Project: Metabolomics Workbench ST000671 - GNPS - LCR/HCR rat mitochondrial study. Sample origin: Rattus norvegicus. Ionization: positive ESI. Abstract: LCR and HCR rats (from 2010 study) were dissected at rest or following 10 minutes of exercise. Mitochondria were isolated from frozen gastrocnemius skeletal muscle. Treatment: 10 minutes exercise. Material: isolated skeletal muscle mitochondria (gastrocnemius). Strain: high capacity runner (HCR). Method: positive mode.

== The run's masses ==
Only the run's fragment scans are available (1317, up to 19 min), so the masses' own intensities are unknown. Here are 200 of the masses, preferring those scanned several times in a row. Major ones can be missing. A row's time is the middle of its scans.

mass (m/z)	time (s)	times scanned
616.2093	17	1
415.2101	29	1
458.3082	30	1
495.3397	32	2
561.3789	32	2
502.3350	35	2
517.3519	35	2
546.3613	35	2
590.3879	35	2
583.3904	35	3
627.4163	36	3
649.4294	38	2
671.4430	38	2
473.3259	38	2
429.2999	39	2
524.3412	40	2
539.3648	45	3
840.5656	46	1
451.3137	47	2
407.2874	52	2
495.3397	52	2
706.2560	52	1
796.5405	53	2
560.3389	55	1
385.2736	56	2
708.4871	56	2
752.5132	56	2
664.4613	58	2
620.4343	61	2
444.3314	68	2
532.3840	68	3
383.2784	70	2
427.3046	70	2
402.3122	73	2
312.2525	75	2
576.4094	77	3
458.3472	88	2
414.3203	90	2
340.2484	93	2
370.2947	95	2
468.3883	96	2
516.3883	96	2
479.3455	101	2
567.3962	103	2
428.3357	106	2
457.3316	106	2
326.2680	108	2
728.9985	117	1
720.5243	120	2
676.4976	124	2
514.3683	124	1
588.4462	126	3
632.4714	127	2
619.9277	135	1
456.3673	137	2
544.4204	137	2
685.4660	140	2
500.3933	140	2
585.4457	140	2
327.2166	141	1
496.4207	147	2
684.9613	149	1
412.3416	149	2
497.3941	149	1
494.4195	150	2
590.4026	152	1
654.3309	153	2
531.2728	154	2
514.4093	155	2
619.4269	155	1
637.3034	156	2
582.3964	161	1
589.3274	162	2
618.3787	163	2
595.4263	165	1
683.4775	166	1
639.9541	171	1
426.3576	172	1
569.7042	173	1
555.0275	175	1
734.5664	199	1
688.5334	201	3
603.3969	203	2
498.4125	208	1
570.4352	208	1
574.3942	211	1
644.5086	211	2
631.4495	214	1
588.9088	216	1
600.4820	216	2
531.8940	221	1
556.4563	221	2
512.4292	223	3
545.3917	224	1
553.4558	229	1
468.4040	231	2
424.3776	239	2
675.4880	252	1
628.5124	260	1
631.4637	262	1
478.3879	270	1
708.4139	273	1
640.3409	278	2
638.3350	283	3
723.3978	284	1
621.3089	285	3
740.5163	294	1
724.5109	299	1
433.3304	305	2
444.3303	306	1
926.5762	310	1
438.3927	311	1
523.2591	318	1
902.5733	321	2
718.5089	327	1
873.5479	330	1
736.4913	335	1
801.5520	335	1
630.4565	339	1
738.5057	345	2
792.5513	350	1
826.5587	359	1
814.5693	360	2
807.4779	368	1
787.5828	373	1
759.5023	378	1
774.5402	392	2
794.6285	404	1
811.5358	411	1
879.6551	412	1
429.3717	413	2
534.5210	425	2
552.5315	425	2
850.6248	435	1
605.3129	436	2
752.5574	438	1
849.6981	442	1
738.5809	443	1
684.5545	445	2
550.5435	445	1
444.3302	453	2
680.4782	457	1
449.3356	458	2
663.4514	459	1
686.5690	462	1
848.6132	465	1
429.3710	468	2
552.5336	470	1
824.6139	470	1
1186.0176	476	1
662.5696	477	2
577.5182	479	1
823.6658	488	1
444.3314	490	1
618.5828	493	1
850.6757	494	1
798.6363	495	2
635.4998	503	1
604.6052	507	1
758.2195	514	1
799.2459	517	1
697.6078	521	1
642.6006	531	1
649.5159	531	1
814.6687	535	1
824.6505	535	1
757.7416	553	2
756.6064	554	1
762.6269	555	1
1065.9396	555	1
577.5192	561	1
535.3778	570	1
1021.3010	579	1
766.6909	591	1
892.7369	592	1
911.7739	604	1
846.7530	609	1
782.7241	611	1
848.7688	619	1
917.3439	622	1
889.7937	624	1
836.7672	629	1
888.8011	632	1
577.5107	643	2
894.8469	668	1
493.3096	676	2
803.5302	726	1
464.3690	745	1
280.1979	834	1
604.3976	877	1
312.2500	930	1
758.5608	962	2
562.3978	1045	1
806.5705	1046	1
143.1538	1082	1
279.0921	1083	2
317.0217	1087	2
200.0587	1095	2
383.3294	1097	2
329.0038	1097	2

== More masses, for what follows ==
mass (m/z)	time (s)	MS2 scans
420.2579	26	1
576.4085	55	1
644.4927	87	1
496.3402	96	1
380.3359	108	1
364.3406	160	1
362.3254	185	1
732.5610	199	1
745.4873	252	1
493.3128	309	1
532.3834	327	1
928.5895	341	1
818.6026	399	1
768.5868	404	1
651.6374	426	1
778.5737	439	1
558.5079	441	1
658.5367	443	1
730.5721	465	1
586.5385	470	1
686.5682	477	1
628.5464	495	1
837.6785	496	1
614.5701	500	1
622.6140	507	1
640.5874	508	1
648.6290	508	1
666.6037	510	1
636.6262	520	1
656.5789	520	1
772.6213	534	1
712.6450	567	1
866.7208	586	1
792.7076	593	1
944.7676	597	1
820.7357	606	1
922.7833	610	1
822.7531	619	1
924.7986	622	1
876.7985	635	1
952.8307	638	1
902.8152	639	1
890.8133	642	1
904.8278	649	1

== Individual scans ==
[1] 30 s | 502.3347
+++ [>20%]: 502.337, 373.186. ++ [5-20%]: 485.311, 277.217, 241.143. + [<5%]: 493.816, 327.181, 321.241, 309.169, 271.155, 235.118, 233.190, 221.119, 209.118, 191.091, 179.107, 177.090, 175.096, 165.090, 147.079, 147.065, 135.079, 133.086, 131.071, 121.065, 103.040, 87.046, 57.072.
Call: [M+NH4]+ of C26H44O8; best candidate, uncertain: CC(C)(C)CC(C)(C)c1ccc(OCCOCCOCCOCCOCCOCC(=O)O)cc1.
Structure candidates for C26H44O8 [M+NH4]+, most likely first:
  CC(C)(C)CC(C)(C)c1ccc(OCCOCCOCCOCCOCCOCC(=O)O)cc1, p=56%
  CCCCCCCCc1ccc(OCCOCCOCCOCCOCCOCC(=O)O)cc1, p=9%
  CCCCCC(C)(C)c1ccc(OCCOCCOCCOCCOCCOCC(=O)O)cc1, p=8%
  none of these, p=27%
Annotated peaks:
  103.040 = C4H7O3+
  121.065 = C8H9O+
  131.071 = C6H11O3+
  133.086 = C6H13O3+
  135.079 = C9H11O+
  147.065 = C6H11O4+
  165.090 = C10H13O2+
  175.096 = C8H15O4+
  179.107 = C11H15O2+
  191.091 = C8H15O5+
  209.118 = C12H17O3+
  221.119 = C13H17O3+
  233.190 = C16H25O+
  235.118 = C10H19O6+
  241.143 = C13H21O4+
  277.217 = C18H29O2+
  321.241 = C20H33O3+
  327.181 = C17H27O6+
  373.186 = C18H29O8+
  485.311 = C26H45O8+ (loss of NH3)
  502.337 = C26H48NO8+ (precursor)

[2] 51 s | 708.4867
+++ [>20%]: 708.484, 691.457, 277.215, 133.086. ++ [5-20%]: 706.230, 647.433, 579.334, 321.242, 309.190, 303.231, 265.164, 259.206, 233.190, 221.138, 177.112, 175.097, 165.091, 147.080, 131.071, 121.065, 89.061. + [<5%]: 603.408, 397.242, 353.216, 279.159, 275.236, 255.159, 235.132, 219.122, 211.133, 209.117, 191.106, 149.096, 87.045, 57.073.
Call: [M+NH4]+ of C36H66O12; best candidate, uncertain: Octoxynol-11, CC(C)(C)CC(C)(C)c1ccc(OCCOCCOCCOCCOCCOCCOCCOCCOCCOCCOCCO)cc1. Likely class: Benzene and substituted derivatives.
Structure candidates for C36H66O12 [M+NH4]+, most likely first:
  Octoxynol-11, CC(C)(C)CC(C)(C)c1ccc(OCCOCCOCCOCCOCCOCCOCCOCCOCCOCCOCCO)cc1, p=56%
  CCCCCCCCc1ccc(OCCOCCOCCOCCOCCOCCOCCOCCOCCOCCOCCO)cc1, p=8%
  none of these, p=36%
Annotated peaks:
  121.065 = C8H9O+
  131.071 = C6H11O3+
  133.086 = C6H13O3+
  147.080 = C10H11O+
  165.091 = C10H13O2+
  175.097 = C8H15O4+
  177.112 = C8H17O4+
  191.106 = C12H15O2+
  209.117 = C12H17O3+
  221.138 = C10H21O5+
  233.190 = C16H25O+
  235.132 = C14H19O3+
  255.159 = C14H23O4+
  259.206 = C18H27O+
  265.164 = C12H25O6+
  277.215 = C18H29O2+
  303.231 = C20H31O2+
  309.190 = C14H29O7+
  321.242 = C20H33O3+
  353.216 = C16H33O8+
  579.334 = C28H51O12+
  603.408 = C32H59O10+
  647.433 = C34H63O11+ (loss of C2H7NO)
  691.457 = C36H67O12+ (loss of NH3)
  708.484 = C36H70NO12+ (precursor)

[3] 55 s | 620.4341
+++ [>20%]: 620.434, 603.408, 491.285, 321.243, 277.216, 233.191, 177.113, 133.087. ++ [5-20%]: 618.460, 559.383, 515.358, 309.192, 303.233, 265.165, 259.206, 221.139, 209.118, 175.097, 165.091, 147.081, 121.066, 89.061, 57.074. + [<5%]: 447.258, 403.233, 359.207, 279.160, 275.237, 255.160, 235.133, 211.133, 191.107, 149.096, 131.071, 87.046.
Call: [M+NH4]+ of C32H58O10; a weak lead is Igepal CA, CC(C)(C)CC(C)(C)c1ccc(OCCOCCOCCOCCOCCOCCOCCOCCOCCO)cc1 or something close to it.
Structure candidates for C32H58O10 [M+NH4]+, most likely first:
  Igepal CA, CC(C)(C)CC(C)(C)c1ccc(OCCOCCOCCOCCOCCOCCOCCOCCOCCO)cc1, p=41%
  CCCCCCCCc1ccc(OCCOCCOCCOCCOCCOCCOCCOCCOCCO)cc1, p=8%
  none of these, p=51%
Annotated peaks:
  121.066 = C8H9O+
  131.071 = C6H11O3+
  133.087 = C6H13O3+
  147.081 = C10H11O+
  165.091 = C10H13O2+
  175.097 = C8H15O4+
  177.113 = C8H17O4+
  191.107 = C12H15O2+
  209.118 = C12H17O3+
  221.139 = C10H21O5+
  233.191 = C16H25O+
  235.133 = C14H19O3+
  259.206 = C18H27O+
  265.165 = C12H25O6+
  277.216 = C18H29O2+
  303.233 = C20H31O2+
  309.192 = C14H29O7+
  321.243 = C20H33O3+
  403.233 = C20H35O8+
  447.258 = C22H39O9+
  491.285 = C24H43O10+
  515.358 = C28H51O8+
  559.383 = C30H55O9+ (loss of C2H7NO)
  603.408 = C32H59O10+ (loss of NH3)
  620.434 = C32H62NO10+ (precursor)

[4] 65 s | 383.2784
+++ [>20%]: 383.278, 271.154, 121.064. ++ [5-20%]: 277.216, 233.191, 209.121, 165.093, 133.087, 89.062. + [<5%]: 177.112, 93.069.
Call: [M+H]+ of C22H38O5, probably Triton X-45(n=4), CC(C)(C)CC(C)(C)c1ccc(OCCOCCOCCOCCO)cc1.
Structure candidates for C22H38O5 [M+H]+, most likely first:
  Triton X-45(n=4), CC(C)(C)CC(C)(C)c1ccc(OCCOCCOCCOCCO)cc1, p=73%
  none of these, p=27%
Annotated peaks:
  121.064 = C8H9O+
  233.191 = C16H25O+
  271.154 = C14H23O5+
  277.216 = C18H29O2+
  383.278 = C22H39O5+ (precursor)

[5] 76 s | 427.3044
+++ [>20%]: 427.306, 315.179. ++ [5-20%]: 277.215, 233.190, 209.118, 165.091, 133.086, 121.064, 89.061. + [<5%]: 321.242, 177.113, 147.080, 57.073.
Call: [M+H]+ of C24H42O6, probably CC(C)(C)CC(C)(C)c1ccc(OCCOCCOCCOCCOCCO)cc1.
Structure candidates for C24H42O6 [M+H]+, most likely first:
  CC(C)(C)CC(C)(C)c1ccc(OCCOCCOCCOCCOCCO)cc1, p=72%
  none of these, p=28%
Annotated peaks:
  121.064 = C8H9O+
  147.080 = C10H11O+
  165.091 = C10H13O2+
  209.118 = C12H17O3+
  233.190 = C16H25O+
  277.215 = C18H29O2+
  315.179 = C16H27O6+
  427.306 = C24H43O6+ (precursor)

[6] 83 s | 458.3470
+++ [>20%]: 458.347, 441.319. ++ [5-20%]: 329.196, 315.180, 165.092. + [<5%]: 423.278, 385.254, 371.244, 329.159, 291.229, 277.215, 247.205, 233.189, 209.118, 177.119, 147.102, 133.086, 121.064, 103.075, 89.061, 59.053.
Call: [M+NH4]+ of C25H44O6; best candidate, uncertain: COCCOCCOCCOCCOCCOc1ccc(C(C)(C)CC(C)(C)C)cc1. Likely class: Benzene and substituted derivatives.
Structure candidates for C25H44O6 [M+NH4]+, most likely first:
  COCCOCCOCCOCCOCCOc1ccc(C(C)(C)CC(C)(C)C)cc1, p=56%
  CCCCCCC(C)(C)c1ccc(OCCOCCOCCOCCOCCO)cc1, p=4%
  CCC(C)(C)CC(C)(C)c1ccc(OCCOCCOCCOCCOCCO)cc1 (in silico), p=3%
  none of these, p=37%
Annotated peaks:
  103.075 = C5H11O2+
  121.064 = C8H9O+
  147.102 = C7H15O3+
  165.092 = C10H13O2+
  209.118 = C12H17O3+
  233.189 = C16H25O+
  247.205 = C17H27O+
  315.180 = C16H27O6+
  329.196 = C17H29O6+
  371.244 = C20H35O6+ (loss of C5H13N)
  441.319 = C25H45O6+ (loss of NH3)
  458.347 = C25H48NO6+ (precursor)

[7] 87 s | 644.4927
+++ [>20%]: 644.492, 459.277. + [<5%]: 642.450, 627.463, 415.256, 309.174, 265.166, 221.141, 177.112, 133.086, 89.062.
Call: [M+NH4]+ of C32H66O11; a weak lead is CCCCCCCCCCCCOCCOCCOCCOCCOCCOCCOCCOCCOCCOCCO or something close to it.
Structure candidates for C32H66O11 [M+NH4]+, most likely first:
  CCCCCCCCCCCCOCCOCCOCCOCCOCCOCCOCCOCCOCCOCCO, p=35%
  CCCCCCCCCCC(C)OCCOCCOCCOCCOCCOCCOCCOCCOCCOCCO (in silico), p=3%
  none of these, p=62%
Annotated peaks:
  133.086 = C6H13O3+
  177.112 = C8H17O4+
  459.277 = C20H43O11+
  627.463 = C32H67O11+ (loss of NH3)
  644.492 = C32H70NO11+ (precursor)

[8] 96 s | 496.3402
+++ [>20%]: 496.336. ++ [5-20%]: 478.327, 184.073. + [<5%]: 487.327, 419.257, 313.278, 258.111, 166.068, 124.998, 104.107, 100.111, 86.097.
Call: Lipid: LPC 16:0 (C24H50NO7P, [M+H]+).
Annotated peaks:
  86.097 = C5H12N+
  100.111 = C6H14N+
  104.107 = C5H14NO+
  184.073 = C5H15NO4P+
  313.278 = C22H35N+•
  419.257 = C21H40O6P+
  478.327 = C24H49NO6P+ (loss of H2O)
  496.336 = C24H51NO7P+ (precursor)

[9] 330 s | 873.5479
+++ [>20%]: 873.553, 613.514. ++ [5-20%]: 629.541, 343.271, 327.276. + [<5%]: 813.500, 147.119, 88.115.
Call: [M+H]+ of PI 37:4, C46H81O13P.

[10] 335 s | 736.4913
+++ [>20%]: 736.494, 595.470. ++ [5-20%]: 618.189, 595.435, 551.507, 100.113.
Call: [M+H]+ of PE 36:6, C41H70NO8P (rule-based lipid annotation).

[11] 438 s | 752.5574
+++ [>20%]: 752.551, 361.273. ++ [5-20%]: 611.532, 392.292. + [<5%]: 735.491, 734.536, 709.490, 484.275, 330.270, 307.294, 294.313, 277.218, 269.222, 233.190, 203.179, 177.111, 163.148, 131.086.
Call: [M+H]+ of C43H78NO7P. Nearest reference: PE O-38:5; the fit is partial.
Annotated peaks:
  131.086 = C10H11+
  203.179 = C15H23+
  294.313 = C20H40N+
  361.273 = C23H37O3+
  752.551 = C43H79NO7P+ (precursor)

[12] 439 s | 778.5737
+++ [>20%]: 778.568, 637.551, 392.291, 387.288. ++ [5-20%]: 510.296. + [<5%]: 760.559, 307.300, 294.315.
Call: A weak lead: PE O-40:6, C45H80NO7P, [M+H]+.
Annotated peaks:
  294.315 = C20H40N+
  307.300 = C21H39O+
  387.288 = C25H39O3+
  510.296 = C27H45NO6P+
  760.559 = C45H79NO6P+ (loss of H2O)
  778.568 = C45H81NO7P+ (precursor)

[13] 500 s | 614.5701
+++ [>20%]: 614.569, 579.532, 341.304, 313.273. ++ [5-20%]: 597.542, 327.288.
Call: Fragments are those of a diacylglycerol. Mass fits DG 16:0_18:0, C37H72O5, as [M+NH4]+.
Annotated peaks:
  313.273 = C19H37O3+
  327.288 = C20H39O3+
  341.304 = C21H41O3+
  579.532 = C37H71O4+ (loss of H2O + NH3)
  597.542 = C37H73O5+ (loss of NH3)
  614.569 = C37H76NO5+ (precursor)

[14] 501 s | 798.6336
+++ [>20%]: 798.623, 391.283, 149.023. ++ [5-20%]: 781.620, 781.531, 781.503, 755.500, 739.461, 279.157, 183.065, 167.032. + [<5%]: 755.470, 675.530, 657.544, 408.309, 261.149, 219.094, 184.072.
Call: Likely the lipid PC O-36:0 (C44H90NO7P, [M+Na]+). Another ion of the same compound would help confirm this.
Annotated peaks:
  149.023 = C8H5O3+
  183.065 = C9H11O4+

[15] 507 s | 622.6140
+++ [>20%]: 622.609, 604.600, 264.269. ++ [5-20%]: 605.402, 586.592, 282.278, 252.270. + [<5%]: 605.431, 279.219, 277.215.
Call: [M+H]+ of Cer 18:1;O2/22:0, C40H79NO3 (rule-based lipid annotation).
Annotated peaks:
  252.270 = C17H34N+
  264.269 = C18H34N+
  282.278 = C18H36NO+
  586.592 = C40H76NO+ (loss of 2 H2O)
  604.600 = C40H78NO2+ (loss of H2O)
  622.609 = C40H80NO3+ (precursor)

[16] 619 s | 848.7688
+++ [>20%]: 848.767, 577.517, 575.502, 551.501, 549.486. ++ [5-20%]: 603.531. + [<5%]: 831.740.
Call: Lipid: TG 50:2 (C53H98O6, [M+NH4]+).
Annotated peaks:
  549.486 = C35H65O4+
  551.501 = C35H67O4+
  575.502 = C37H67O4+
  577.517 = C37H69O4+
  603.531 = C39H71O4+
  848.767 = C53H102NO6+ (precursor)

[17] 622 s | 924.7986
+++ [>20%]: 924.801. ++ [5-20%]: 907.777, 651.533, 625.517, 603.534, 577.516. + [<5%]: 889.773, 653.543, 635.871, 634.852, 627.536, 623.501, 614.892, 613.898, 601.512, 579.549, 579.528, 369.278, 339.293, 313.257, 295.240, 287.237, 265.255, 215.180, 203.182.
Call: Lipid: TG 56:6 (C59H102O6, [M+NH4]+).
Annotated peaks:
  287.237 = C20H31O+
  295.240 = C22H31+
  339.293 = C24H37N+•
  369.278 = C25H37O2+
  577.516 = C37H69O4+
  579.549 = C41H71O+
  603.534 = C39H71O4+
  623.501 = C41H67O4+
  625.517 = C41H69O4+
  627.536 = C41H71O4+
  651.533 = C43H71O4+
  907.777 = C59H103O6+ (loss of NH3)
  924.801 = C59H106NO6+ (precursor)

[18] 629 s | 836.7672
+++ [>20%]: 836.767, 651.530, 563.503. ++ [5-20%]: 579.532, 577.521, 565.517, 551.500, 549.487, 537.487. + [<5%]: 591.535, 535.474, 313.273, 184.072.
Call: Level 3: TG 49:1 | C52H98O6 | [M+NH4]+.
Annotated peaks:
  313.273 = C19H37O3+
  535.474 = C34H63O4+
  537.487 = C34H65O4+
  549.487 = C35H65O4+
  551.500 = C35H67O4+
  563.503 = C36H67O4+
  565.517 = C36H69O4+
  577.521 = C37H69O4+
  579.532 = C37H71O4+
  591.535 = C38H71O4+
  836.767 = C52H102NO6+ (precursor)

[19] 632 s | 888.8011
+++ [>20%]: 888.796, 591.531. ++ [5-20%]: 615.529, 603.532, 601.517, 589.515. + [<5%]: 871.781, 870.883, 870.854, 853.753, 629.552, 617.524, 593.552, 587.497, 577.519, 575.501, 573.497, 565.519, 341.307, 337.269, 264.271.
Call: Level 3: TG 53:3 | C56H102O6 | [M+NH4]+.
Annotated peaks:
  565.519 = C36H69O4+
  575.501 = C37H67O4+
  589.515 = C38H69O4+
  591.531 = C38H71O4+
  601.517 = C39H69O4+
  603.532 = C39H71O4+
  888.796 = C56H106NO6+ (precursor)

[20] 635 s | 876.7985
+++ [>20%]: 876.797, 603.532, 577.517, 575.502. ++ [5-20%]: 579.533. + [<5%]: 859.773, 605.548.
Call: [M+NH4]+ of TG 52:2, C55H102O6 (rule-based lipid annotation).
Annotated peaks:
  575.502 = C37H67O4+
  577.517 = C37H69O4+
  579.533 = C37H71O4+
  603.532 = C39H71O4+
  859.773 = C55H103O6+ (loss of NH3)
  876.797 = C55H106NO6+ (precursor)

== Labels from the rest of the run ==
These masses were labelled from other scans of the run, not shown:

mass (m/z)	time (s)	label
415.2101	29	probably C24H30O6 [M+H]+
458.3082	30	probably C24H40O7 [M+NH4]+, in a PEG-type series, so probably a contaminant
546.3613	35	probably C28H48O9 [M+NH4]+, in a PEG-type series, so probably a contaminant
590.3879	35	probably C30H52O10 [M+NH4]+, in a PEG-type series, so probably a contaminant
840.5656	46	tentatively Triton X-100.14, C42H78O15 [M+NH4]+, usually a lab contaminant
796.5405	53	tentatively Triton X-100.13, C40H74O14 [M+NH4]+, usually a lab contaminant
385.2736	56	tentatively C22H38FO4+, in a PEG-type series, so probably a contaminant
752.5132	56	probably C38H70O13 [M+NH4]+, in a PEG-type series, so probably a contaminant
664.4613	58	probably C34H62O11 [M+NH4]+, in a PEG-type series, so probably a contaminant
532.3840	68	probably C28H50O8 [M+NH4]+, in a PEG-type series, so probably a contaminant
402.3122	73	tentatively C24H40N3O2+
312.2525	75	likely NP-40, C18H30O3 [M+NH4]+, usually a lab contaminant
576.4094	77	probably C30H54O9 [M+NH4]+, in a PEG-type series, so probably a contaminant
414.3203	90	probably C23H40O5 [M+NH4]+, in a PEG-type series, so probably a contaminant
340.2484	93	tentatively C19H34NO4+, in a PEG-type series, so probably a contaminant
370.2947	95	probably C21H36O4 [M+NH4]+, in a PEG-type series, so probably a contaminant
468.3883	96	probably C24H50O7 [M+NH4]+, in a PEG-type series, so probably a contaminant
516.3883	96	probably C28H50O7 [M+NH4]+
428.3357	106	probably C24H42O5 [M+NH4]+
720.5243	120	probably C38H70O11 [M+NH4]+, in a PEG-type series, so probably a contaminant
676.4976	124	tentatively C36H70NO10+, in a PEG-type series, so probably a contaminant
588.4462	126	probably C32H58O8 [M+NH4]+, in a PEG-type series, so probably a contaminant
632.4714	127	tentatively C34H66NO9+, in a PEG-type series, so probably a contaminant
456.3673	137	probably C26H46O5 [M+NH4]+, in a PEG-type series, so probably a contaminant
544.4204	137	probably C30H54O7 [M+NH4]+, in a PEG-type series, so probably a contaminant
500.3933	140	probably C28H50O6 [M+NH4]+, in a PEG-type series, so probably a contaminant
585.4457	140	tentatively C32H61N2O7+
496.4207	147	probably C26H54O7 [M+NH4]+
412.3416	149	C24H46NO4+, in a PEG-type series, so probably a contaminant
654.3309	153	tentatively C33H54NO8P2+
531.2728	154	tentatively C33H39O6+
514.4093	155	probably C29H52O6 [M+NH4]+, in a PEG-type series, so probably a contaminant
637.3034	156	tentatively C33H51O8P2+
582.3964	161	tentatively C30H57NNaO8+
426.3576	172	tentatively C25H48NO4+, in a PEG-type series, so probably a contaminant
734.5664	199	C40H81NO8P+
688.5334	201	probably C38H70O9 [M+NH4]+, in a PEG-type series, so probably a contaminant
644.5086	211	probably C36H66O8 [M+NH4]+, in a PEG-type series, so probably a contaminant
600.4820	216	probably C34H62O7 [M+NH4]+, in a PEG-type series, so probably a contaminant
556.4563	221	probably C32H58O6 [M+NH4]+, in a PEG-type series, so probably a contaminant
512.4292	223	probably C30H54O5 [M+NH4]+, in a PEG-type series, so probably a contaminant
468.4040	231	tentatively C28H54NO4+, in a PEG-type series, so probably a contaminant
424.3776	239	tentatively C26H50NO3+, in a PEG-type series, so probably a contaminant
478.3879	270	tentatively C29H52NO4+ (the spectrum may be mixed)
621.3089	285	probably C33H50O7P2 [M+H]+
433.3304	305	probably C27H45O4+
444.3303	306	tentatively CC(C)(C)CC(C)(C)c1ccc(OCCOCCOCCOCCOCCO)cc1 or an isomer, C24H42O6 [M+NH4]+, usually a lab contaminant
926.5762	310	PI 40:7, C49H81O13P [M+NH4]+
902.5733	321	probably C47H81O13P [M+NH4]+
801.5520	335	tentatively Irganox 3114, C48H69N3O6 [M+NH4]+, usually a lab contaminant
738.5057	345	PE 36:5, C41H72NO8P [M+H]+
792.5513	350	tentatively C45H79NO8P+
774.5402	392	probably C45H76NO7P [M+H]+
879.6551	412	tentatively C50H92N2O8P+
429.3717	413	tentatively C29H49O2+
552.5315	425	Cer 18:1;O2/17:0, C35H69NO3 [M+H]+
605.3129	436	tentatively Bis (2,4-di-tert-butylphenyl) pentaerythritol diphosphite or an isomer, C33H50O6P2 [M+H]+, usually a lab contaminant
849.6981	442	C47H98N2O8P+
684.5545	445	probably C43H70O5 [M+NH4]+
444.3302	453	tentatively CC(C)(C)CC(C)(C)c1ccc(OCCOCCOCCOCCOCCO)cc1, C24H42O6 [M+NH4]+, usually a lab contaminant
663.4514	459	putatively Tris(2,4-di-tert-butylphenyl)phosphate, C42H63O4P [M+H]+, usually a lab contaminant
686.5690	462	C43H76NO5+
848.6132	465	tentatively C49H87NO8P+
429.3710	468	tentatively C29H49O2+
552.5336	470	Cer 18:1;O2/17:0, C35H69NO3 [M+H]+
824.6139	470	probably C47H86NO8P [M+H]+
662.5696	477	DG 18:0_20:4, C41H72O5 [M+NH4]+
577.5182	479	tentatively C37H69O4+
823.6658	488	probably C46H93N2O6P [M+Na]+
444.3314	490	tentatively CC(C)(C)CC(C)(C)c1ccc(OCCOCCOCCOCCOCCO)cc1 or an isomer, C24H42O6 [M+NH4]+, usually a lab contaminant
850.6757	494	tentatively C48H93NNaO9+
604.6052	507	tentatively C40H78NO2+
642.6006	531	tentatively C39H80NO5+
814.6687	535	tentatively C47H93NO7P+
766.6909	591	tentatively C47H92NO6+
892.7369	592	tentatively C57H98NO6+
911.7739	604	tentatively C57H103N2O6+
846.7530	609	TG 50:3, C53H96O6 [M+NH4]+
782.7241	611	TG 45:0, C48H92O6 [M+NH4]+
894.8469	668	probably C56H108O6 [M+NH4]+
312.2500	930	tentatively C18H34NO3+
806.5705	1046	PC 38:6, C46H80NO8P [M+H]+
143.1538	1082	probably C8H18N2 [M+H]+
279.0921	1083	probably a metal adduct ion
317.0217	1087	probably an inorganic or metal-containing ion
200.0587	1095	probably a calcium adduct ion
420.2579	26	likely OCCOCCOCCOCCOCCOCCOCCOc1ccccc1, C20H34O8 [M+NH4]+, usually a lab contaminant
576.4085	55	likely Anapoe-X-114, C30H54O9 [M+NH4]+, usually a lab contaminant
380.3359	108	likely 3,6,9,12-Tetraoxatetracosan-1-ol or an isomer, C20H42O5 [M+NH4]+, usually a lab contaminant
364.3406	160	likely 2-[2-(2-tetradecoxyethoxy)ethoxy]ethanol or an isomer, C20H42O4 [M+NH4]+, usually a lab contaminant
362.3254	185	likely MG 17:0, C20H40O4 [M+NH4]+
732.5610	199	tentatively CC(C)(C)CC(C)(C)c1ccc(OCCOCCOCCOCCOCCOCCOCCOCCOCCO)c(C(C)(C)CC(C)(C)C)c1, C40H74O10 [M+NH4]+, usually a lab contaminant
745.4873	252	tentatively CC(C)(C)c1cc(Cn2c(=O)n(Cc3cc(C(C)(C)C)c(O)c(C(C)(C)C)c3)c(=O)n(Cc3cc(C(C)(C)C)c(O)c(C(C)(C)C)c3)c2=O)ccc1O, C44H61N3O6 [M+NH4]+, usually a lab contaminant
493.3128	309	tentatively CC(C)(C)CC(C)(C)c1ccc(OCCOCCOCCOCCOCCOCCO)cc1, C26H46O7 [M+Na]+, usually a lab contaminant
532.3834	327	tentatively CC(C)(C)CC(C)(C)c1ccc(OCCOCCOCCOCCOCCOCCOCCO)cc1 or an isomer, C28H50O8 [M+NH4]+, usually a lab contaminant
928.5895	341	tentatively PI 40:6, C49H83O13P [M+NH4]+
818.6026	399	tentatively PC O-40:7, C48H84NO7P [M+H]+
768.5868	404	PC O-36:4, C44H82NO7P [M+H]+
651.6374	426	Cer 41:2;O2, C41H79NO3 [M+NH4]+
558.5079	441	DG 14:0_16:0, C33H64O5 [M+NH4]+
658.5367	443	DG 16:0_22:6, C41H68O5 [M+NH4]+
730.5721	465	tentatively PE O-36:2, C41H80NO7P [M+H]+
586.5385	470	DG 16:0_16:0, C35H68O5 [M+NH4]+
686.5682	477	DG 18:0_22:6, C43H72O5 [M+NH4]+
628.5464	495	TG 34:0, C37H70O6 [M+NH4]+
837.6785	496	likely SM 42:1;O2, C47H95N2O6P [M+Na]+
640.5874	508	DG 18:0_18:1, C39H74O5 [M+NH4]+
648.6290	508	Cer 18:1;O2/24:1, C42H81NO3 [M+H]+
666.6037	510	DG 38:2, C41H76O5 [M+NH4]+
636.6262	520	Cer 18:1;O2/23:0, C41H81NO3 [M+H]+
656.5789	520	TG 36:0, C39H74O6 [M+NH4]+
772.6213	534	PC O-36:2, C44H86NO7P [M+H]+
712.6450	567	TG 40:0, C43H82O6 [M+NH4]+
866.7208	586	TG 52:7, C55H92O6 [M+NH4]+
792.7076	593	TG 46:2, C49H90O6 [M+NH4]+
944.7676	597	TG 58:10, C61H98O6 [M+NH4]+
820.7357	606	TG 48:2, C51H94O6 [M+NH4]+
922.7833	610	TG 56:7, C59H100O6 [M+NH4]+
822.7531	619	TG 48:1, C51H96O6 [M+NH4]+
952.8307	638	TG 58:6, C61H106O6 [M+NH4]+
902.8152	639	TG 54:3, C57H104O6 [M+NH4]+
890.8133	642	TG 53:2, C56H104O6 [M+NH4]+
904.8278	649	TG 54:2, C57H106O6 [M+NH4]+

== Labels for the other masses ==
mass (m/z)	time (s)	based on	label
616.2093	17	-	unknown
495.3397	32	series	probably an ethoxylated polymer, one of a series 44.026 Da apart in neutral mass
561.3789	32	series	probably an ethoxylated polymer, one of a series 44.026 Da apart in neutral mass
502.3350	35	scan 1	tentatively CC(C)(C)CC(C)(C)c1ccc(OCCOCCOCCOCCOCCOCC(=O)O)cc1, C26H44O8 [M+NH4]+, usually a lab contaminant
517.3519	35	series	probably an ethoxylated polymer, one of a series 44.026 Da apart in neutral mass
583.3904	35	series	probably an ethoxylated polymer, one of a series 44.026 Da apart in neutral mass
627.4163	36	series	probably an ethoxylated polymer, one of a series 44.026 Da apart in neutral mass
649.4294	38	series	probably an ethoxylated polymer, one of a series 44.026 Da apart in neutral mass
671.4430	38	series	probably an ethoxylated polymer, one of a series 44.026 Da apart in neutral mass
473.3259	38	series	probably an ethoxylated polymer, one of a series 44.026 Da apart in neutral mass
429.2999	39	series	probably an ethoxylated polymer, one of a series 44.026 Da apart in neutral mass
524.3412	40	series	probably an ethoxylated polymer, one of a series 44.026 Da apart in neutral mass
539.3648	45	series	probably an ethoxylated polymer, one of a series 44.026 Da apart in neutral mass
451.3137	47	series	probably an ethoxylated polymer, one of a series 44.026 Da apart in neutral mass
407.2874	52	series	probably an ethoxylated polymer, one of a series 44.026 Da apart in neutral mass
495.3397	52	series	probably an ethoxylated polymer, one of a series 44.026 Da apart in neutral mass
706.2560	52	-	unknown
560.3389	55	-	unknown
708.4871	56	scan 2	tentatively Octoxynol-11, C36H66O12 [M+NH4]+, usually a lab contaminant
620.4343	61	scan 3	tentatively Igepal CA or an isomer, C32H58O10 [M+NH4]+, usually a lab contaminant
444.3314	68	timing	probably [M+NH4]+ of the molecule that gives 427.3046 (likely CC(C)(C)CC(C)(C)c1ccc(OCCOCCOCCOCCOCCO)cc1), usually a lab contaminant
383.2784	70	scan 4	likely Triton X-45(n=4), C22H38O5 [M+H]+, usually a lab contaminant
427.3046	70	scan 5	likely CC(C)(C)CC(C)(C)c1ccc(OCCOCCOCCOCCOCCO)cc1, C24H42O6 [M+H]+, usually a lab contaminant
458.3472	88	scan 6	tentatively COCCOCCOCCOCCOCCOc1ccc(C(C)(C)CC(C)(C)C)cc1, C25H44O6 [M+NH4]+, usually a lab contaminant
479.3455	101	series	probably an ethoxylated polymer, one of a series 44.026 Da apart in neutral mass
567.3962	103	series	probably an ethoxylated polymer, one of a series 44.026 Da apart in neutral mass
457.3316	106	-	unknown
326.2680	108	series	probably an ethoxylated polymer, one of a series 44.026 Da apart in neutral mass
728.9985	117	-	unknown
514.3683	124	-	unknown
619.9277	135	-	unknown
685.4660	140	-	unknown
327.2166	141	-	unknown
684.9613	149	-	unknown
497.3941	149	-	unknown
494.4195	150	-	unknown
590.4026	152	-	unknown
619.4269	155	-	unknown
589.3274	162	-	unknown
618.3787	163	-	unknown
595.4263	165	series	probably an ethoxylated polymer, one of a series 44.026 Da apart in neutral mass
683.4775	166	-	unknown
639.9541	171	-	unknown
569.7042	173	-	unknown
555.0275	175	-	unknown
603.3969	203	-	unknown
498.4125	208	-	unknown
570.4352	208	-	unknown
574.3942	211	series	probably an ethoxylated polymer, one of a series 44.026 Da apart in neutral mass
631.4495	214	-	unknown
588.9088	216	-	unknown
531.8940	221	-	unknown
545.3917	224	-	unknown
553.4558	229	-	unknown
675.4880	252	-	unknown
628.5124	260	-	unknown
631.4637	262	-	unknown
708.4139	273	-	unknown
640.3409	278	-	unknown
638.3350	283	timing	probably [M+NH4]+ of the molecule that gives 621.3089 (C33H50O7P2)
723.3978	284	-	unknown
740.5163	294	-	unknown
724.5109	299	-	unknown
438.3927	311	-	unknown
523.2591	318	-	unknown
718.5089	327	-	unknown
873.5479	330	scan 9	PI 37:4, C46H81O13P [M+H]+
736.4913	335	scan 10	PE 36:6, C41H70NO8P [M+H]+
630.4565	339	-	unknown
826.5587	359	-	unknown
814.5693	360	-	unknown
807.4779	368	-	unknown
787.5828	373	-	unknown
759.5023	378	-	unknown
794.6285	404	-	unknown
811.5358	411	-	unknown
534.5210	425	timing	probably [M+H-H2O]+ of the molecule that gives 552.5315 (Cer 18:1;O2/17:0)
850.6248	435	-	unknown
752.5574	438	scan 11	tentatively PE O-38:5 or an isomer, C43H78NO7P [M+H]+
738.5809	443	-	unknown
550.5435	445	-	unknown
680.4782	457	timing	probably [M+NH4]+ of the molecule that gives 663.4514 (putatively Tris(2,4-di-tert-butylphenyl)phosphate), usually a lab contaminant
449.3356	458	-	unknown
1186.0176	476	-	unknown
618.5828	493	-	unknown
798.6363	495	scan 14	likely PC O-36:0, C44H90NO7P [M+Na]+
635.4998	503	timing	probably [M+K]+ of the molecule that gives 614.5701 (DG 16:0_18:0)
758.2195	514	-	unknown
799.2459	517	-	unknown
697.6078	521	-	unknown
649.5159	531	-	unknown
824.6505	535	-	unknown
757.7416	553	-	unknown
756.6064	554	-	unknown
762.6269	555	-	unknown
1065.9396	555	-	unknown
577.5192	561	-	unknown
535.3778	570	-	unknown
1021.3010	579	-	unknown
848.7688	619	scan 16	TG 50:2, C53H98O6 [M+NH4]+
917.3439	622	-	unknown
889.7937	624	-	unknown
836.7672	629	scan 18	TG 49:1, C52H98O6 [M+NH4]+
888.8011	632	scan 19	TG 53:3, C56H102O6 [M+NH4]+
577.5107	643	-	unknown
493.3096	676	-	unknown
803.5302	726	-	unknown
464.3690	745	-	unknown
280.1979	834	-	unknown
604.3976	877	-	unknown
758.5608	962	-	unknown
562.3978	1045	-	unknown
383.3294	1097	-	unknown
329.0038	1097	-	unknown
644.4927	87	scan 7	tentatively CCCCCCCCCCCCOCCOCCOCCOCCOCCOCCOCCOCCOCCOCCO or an isomer, C32H66O11 [M+NH4]+, usually a lab contaminant
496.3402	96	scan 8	LPC 16:0, C24H50NO7P [M+H]+
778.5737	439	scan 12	tentatively PE O-40:6, C45H80NO7P [M+H]+
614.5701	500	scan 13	DG 16:0_18:0, C37H72O5 [M+NH4]+
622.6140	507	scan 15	Cer 18:1;O2/22:0, C40H79NO3 [M+H]+
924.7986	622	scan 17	TG 56:6, C59H102O6 [M+NH4]+
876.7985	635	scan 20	TG 52:2, C55H102O6 [M+NH4]+

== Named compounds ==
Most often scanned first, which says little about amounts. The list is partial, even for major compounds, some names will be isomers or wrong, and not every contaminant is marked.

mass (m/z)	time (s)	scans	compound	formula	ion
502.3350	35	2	tentatively CC(C)(C)CC(C)(C)c1ccc(OCCOCCOCCOCCOCCOCC(=O)O)cc1, usually a lab contaminant	C26H44O8	[M+NH4]+
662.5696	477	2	DG 18:0_20:4	C41H72O5	[M+NH4]+
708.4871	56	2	tentatively Octoxynol-11, usually a lab contaminant	C36H66O12	[M+NH4]+
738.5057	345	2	PE 36:5	C41H72NO8P	[M+H]+
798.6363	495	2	likely PC O-36:0	C44H90NO7P	[M+Na]+
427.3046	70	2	likely CC(C)(C)CC(C)(C)c1ccc(OCCOCCOCCOCCOCCO)cc1, usually a lab contaminant	C24H42O6	[M+H]+
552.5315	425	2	Cer 18:1;O2/17:0	C35H69NO3	[M+H]+
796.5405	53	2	tentatively Triton X-100.13, usually a lab contaminant	C40H74O14	[M+NH4]+
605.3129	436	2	tentatively Bis (2,4-di-tert-butylphenyl) pentaerythritol diphosphite or an isomer, usually a lab contaminant	C33H50O6P2	[M+H]+
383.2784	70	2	likely Triton X-45(n=4), usually a lab contaminant	C22H38O5	[M+H]+
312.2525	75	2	likely NP-40, usually a lab contaminant	C18H30O3	[M+NH4]+
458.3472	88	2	tentatively COCCOCCOCCOCCOCCOc1ccc(C(C)(C)CC(C)(C)C)cc1, usually a lab contaminant	C25H44O6	[M+NH4]+
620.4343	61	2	tentatively Igepal CA or an isomer, usually a lab contaminant	C32H58O10	[M+NH4]+
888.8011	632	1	TG 53:3	C56H102O6	[M+NH4]+
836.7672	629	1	TG 49:1	C52H98O6	[M+NH4]+
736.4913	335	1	PE 36:6	C41H70NO8P	[M+H]+
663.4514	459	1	putatively Tris(2,4-di-tert-butylphenyl)phosphate, usually a lab contaminant	C42H63O4P	[M+H]+
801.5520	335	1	tentatively Irganox 3114, usually a lab contaminant	C48H69N3O6	[M+NH4]+
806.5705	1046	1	PC 38:6	C46H80NO8P	[M+H]+
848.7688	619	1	TG 50:2	C53H98O6	[M+NH4]+
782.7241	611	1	TG 45:0	C48H92O6	[M+NH4]+
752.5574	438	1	tentatively PE O-38:5 or an isomer	C43H78NO7P	[M+H]+
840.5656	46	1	tentatively Triton X-100.14, usually a lab contaminant	C42H78O15	[M+NH4]+
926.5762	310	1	PI 40:7	C49H81O13P	[M+NH4]+
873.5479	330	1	PI 37:4	C46H81O13P	[M+H]+
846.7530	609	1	TG 50:3	C53H96O6	[M+NH4]+
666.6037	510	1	DG 38:2	C41H76O5	[M+NH4]+
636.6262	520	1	Cer 18:1;O2/23:0	C41H81NO3	[M+H]+
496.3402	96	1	LPC 16:0	C24H50NO7P	[M+H]+
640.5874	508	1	DG 18:0_18:1	C39H74O5	[M+NH4]+
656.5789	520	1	TG 36:0	C39H74O6	[M+NH4]+
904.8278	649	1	TG 54:2	C57H106O6	[M+NH4]+
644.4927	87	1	tentatively CCCCCCCCCCCCOCCOCCOCCOCCOCCOCCOCCOCCOCCOCCO or an isomer, usually a lab contaminant	C32H66O11	[M+NH4]+
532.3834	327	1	tentatively CC(C)(C)CC(C)(C)c1ccc(OCCOCCOCCOCCOCCOCCOCCO)cc1 or an isomer, usually a lab contaminant	C28H50O8	[M+NH4]+
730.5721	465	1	tentatively PE O-36:2	C41H80NO7P	[M+H]+
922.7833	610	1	TG 56:7	C59H100O6	[M+NH4]+
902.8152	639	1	TG 54:3	C57H104O6	[M+NH4]+
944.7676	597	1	TG 58:10	C61H98O6	[M+NH4]+
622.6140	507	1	Cer 18:1;O2/22:0	C40H79NO3	[M+H]+
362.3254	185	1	likely MG 17:0	C20H40O4	[M+NH4]+
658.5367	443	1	DG 16:0_22:6	C41H68O5	[M+NH4]+
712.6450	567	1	TG 40:0	C43H82O6	[M+NH4]+
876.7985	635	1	TG 52:2	C55H102O6	[M+NH4]+
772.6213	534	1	PC O-36:2	C44H86NO7P	[M+H]+
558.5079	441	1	DG 14:0_16:0	C33H64O5	[M+NH4]+
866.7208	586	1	TG 52:7	C55H92O6	[M+NH4]+
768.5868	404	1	PC O-36:4	C44H82NO7P	[M+H]+
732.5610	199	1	tentatively CC(C)(C)CC(C)(C)c1ccc(OCCOCCOCCOCCOCCOCCOCCOCCOCCO)c(C(C)(C)CC(C)(C)C)c1, usually a lab contaminant	C40H74O10	[M+NH4]+
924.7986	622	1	TG 56:6	C59H102O6	[M+NH4]+
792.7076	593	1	TG 46:2	C49H90O6	[M+NH4]+
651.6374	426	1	Cer 41:2;O2	C41H79NO3	[M+NH4]+
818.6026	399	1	tentatively PC O-40:7	C48H84NO7P	[M+H]+
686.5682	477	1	DG 18:0_22:6	C43H72O5	[M+NH4]+
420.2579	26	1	likely OCCOCCOCCOCCOCCOCCOCCOc1ccccc1, usually a lab contaminant	C20H34O8	[M+NH4]+
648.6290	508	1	Cer 18:1;O2/24:1	C42H81NO3	[M+H]+
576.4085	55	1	likely Anapoe-X-114, usually a lab contaminant	C30H54O9	[M+NH4]+
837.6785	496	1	likely SM 42:1;O2	C47H95N2O6P	[M+Na]+
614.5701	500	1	DG 16:0_18:0	C37H72O5	[M+NH4]+
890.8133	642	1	TG 53:2	C56H104O6	[M+NH4]+
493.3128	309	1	tentatively CC(C)(C)CC(C)(C)c1ccc(OCCOCCOCCOCCOCCOCCO)cc1, usually a lab contaminant	C26H46O7	[M+Na]+
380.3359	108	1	likely 3,6,9,12-Tetraoxatetracosan-1-ol or an isomer, usually a lab contaminant	C20H42O5	[M+NH4]+
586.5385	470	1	DG 16:0_16:0	C35H68O5	[M+NH4]+
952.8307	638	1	TG 58:6	C61H106O6	[M+NH4]+
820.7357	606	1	TG 48:2	C51H94O6	[M+NH4]+
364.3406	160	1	likely 2-[2-(2-tetradecoxyethoxy)ethoxy]ethanol or an isomer, usually a lab contaminant	C20H42O4	[M+NH4]+
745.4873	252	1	tentatively CC(C)(C)c1cc(Cn2c(=O)n(Cc3cc(C(C)(C)C)c(O)c(C(C)(C)C)c3)c(=O)n(Cc3cc(C(C)(C)C)c(O)c(C(C)(C)C)c3)c2=O)ccc1O, usually a lab contaminant	C44H61N3O6	[M+NH4]+
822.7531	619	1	TG 48:1	C51H96O6	[M+NH4]+
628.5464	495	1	TG 34:0	C37H70O6	[M+NH4]+
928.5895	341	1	tentatively PI 40:6	C49H83O13P	[M+NH4]+
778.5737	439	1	tentatively PE O-40:6	C45H80NO7P	[M+H]+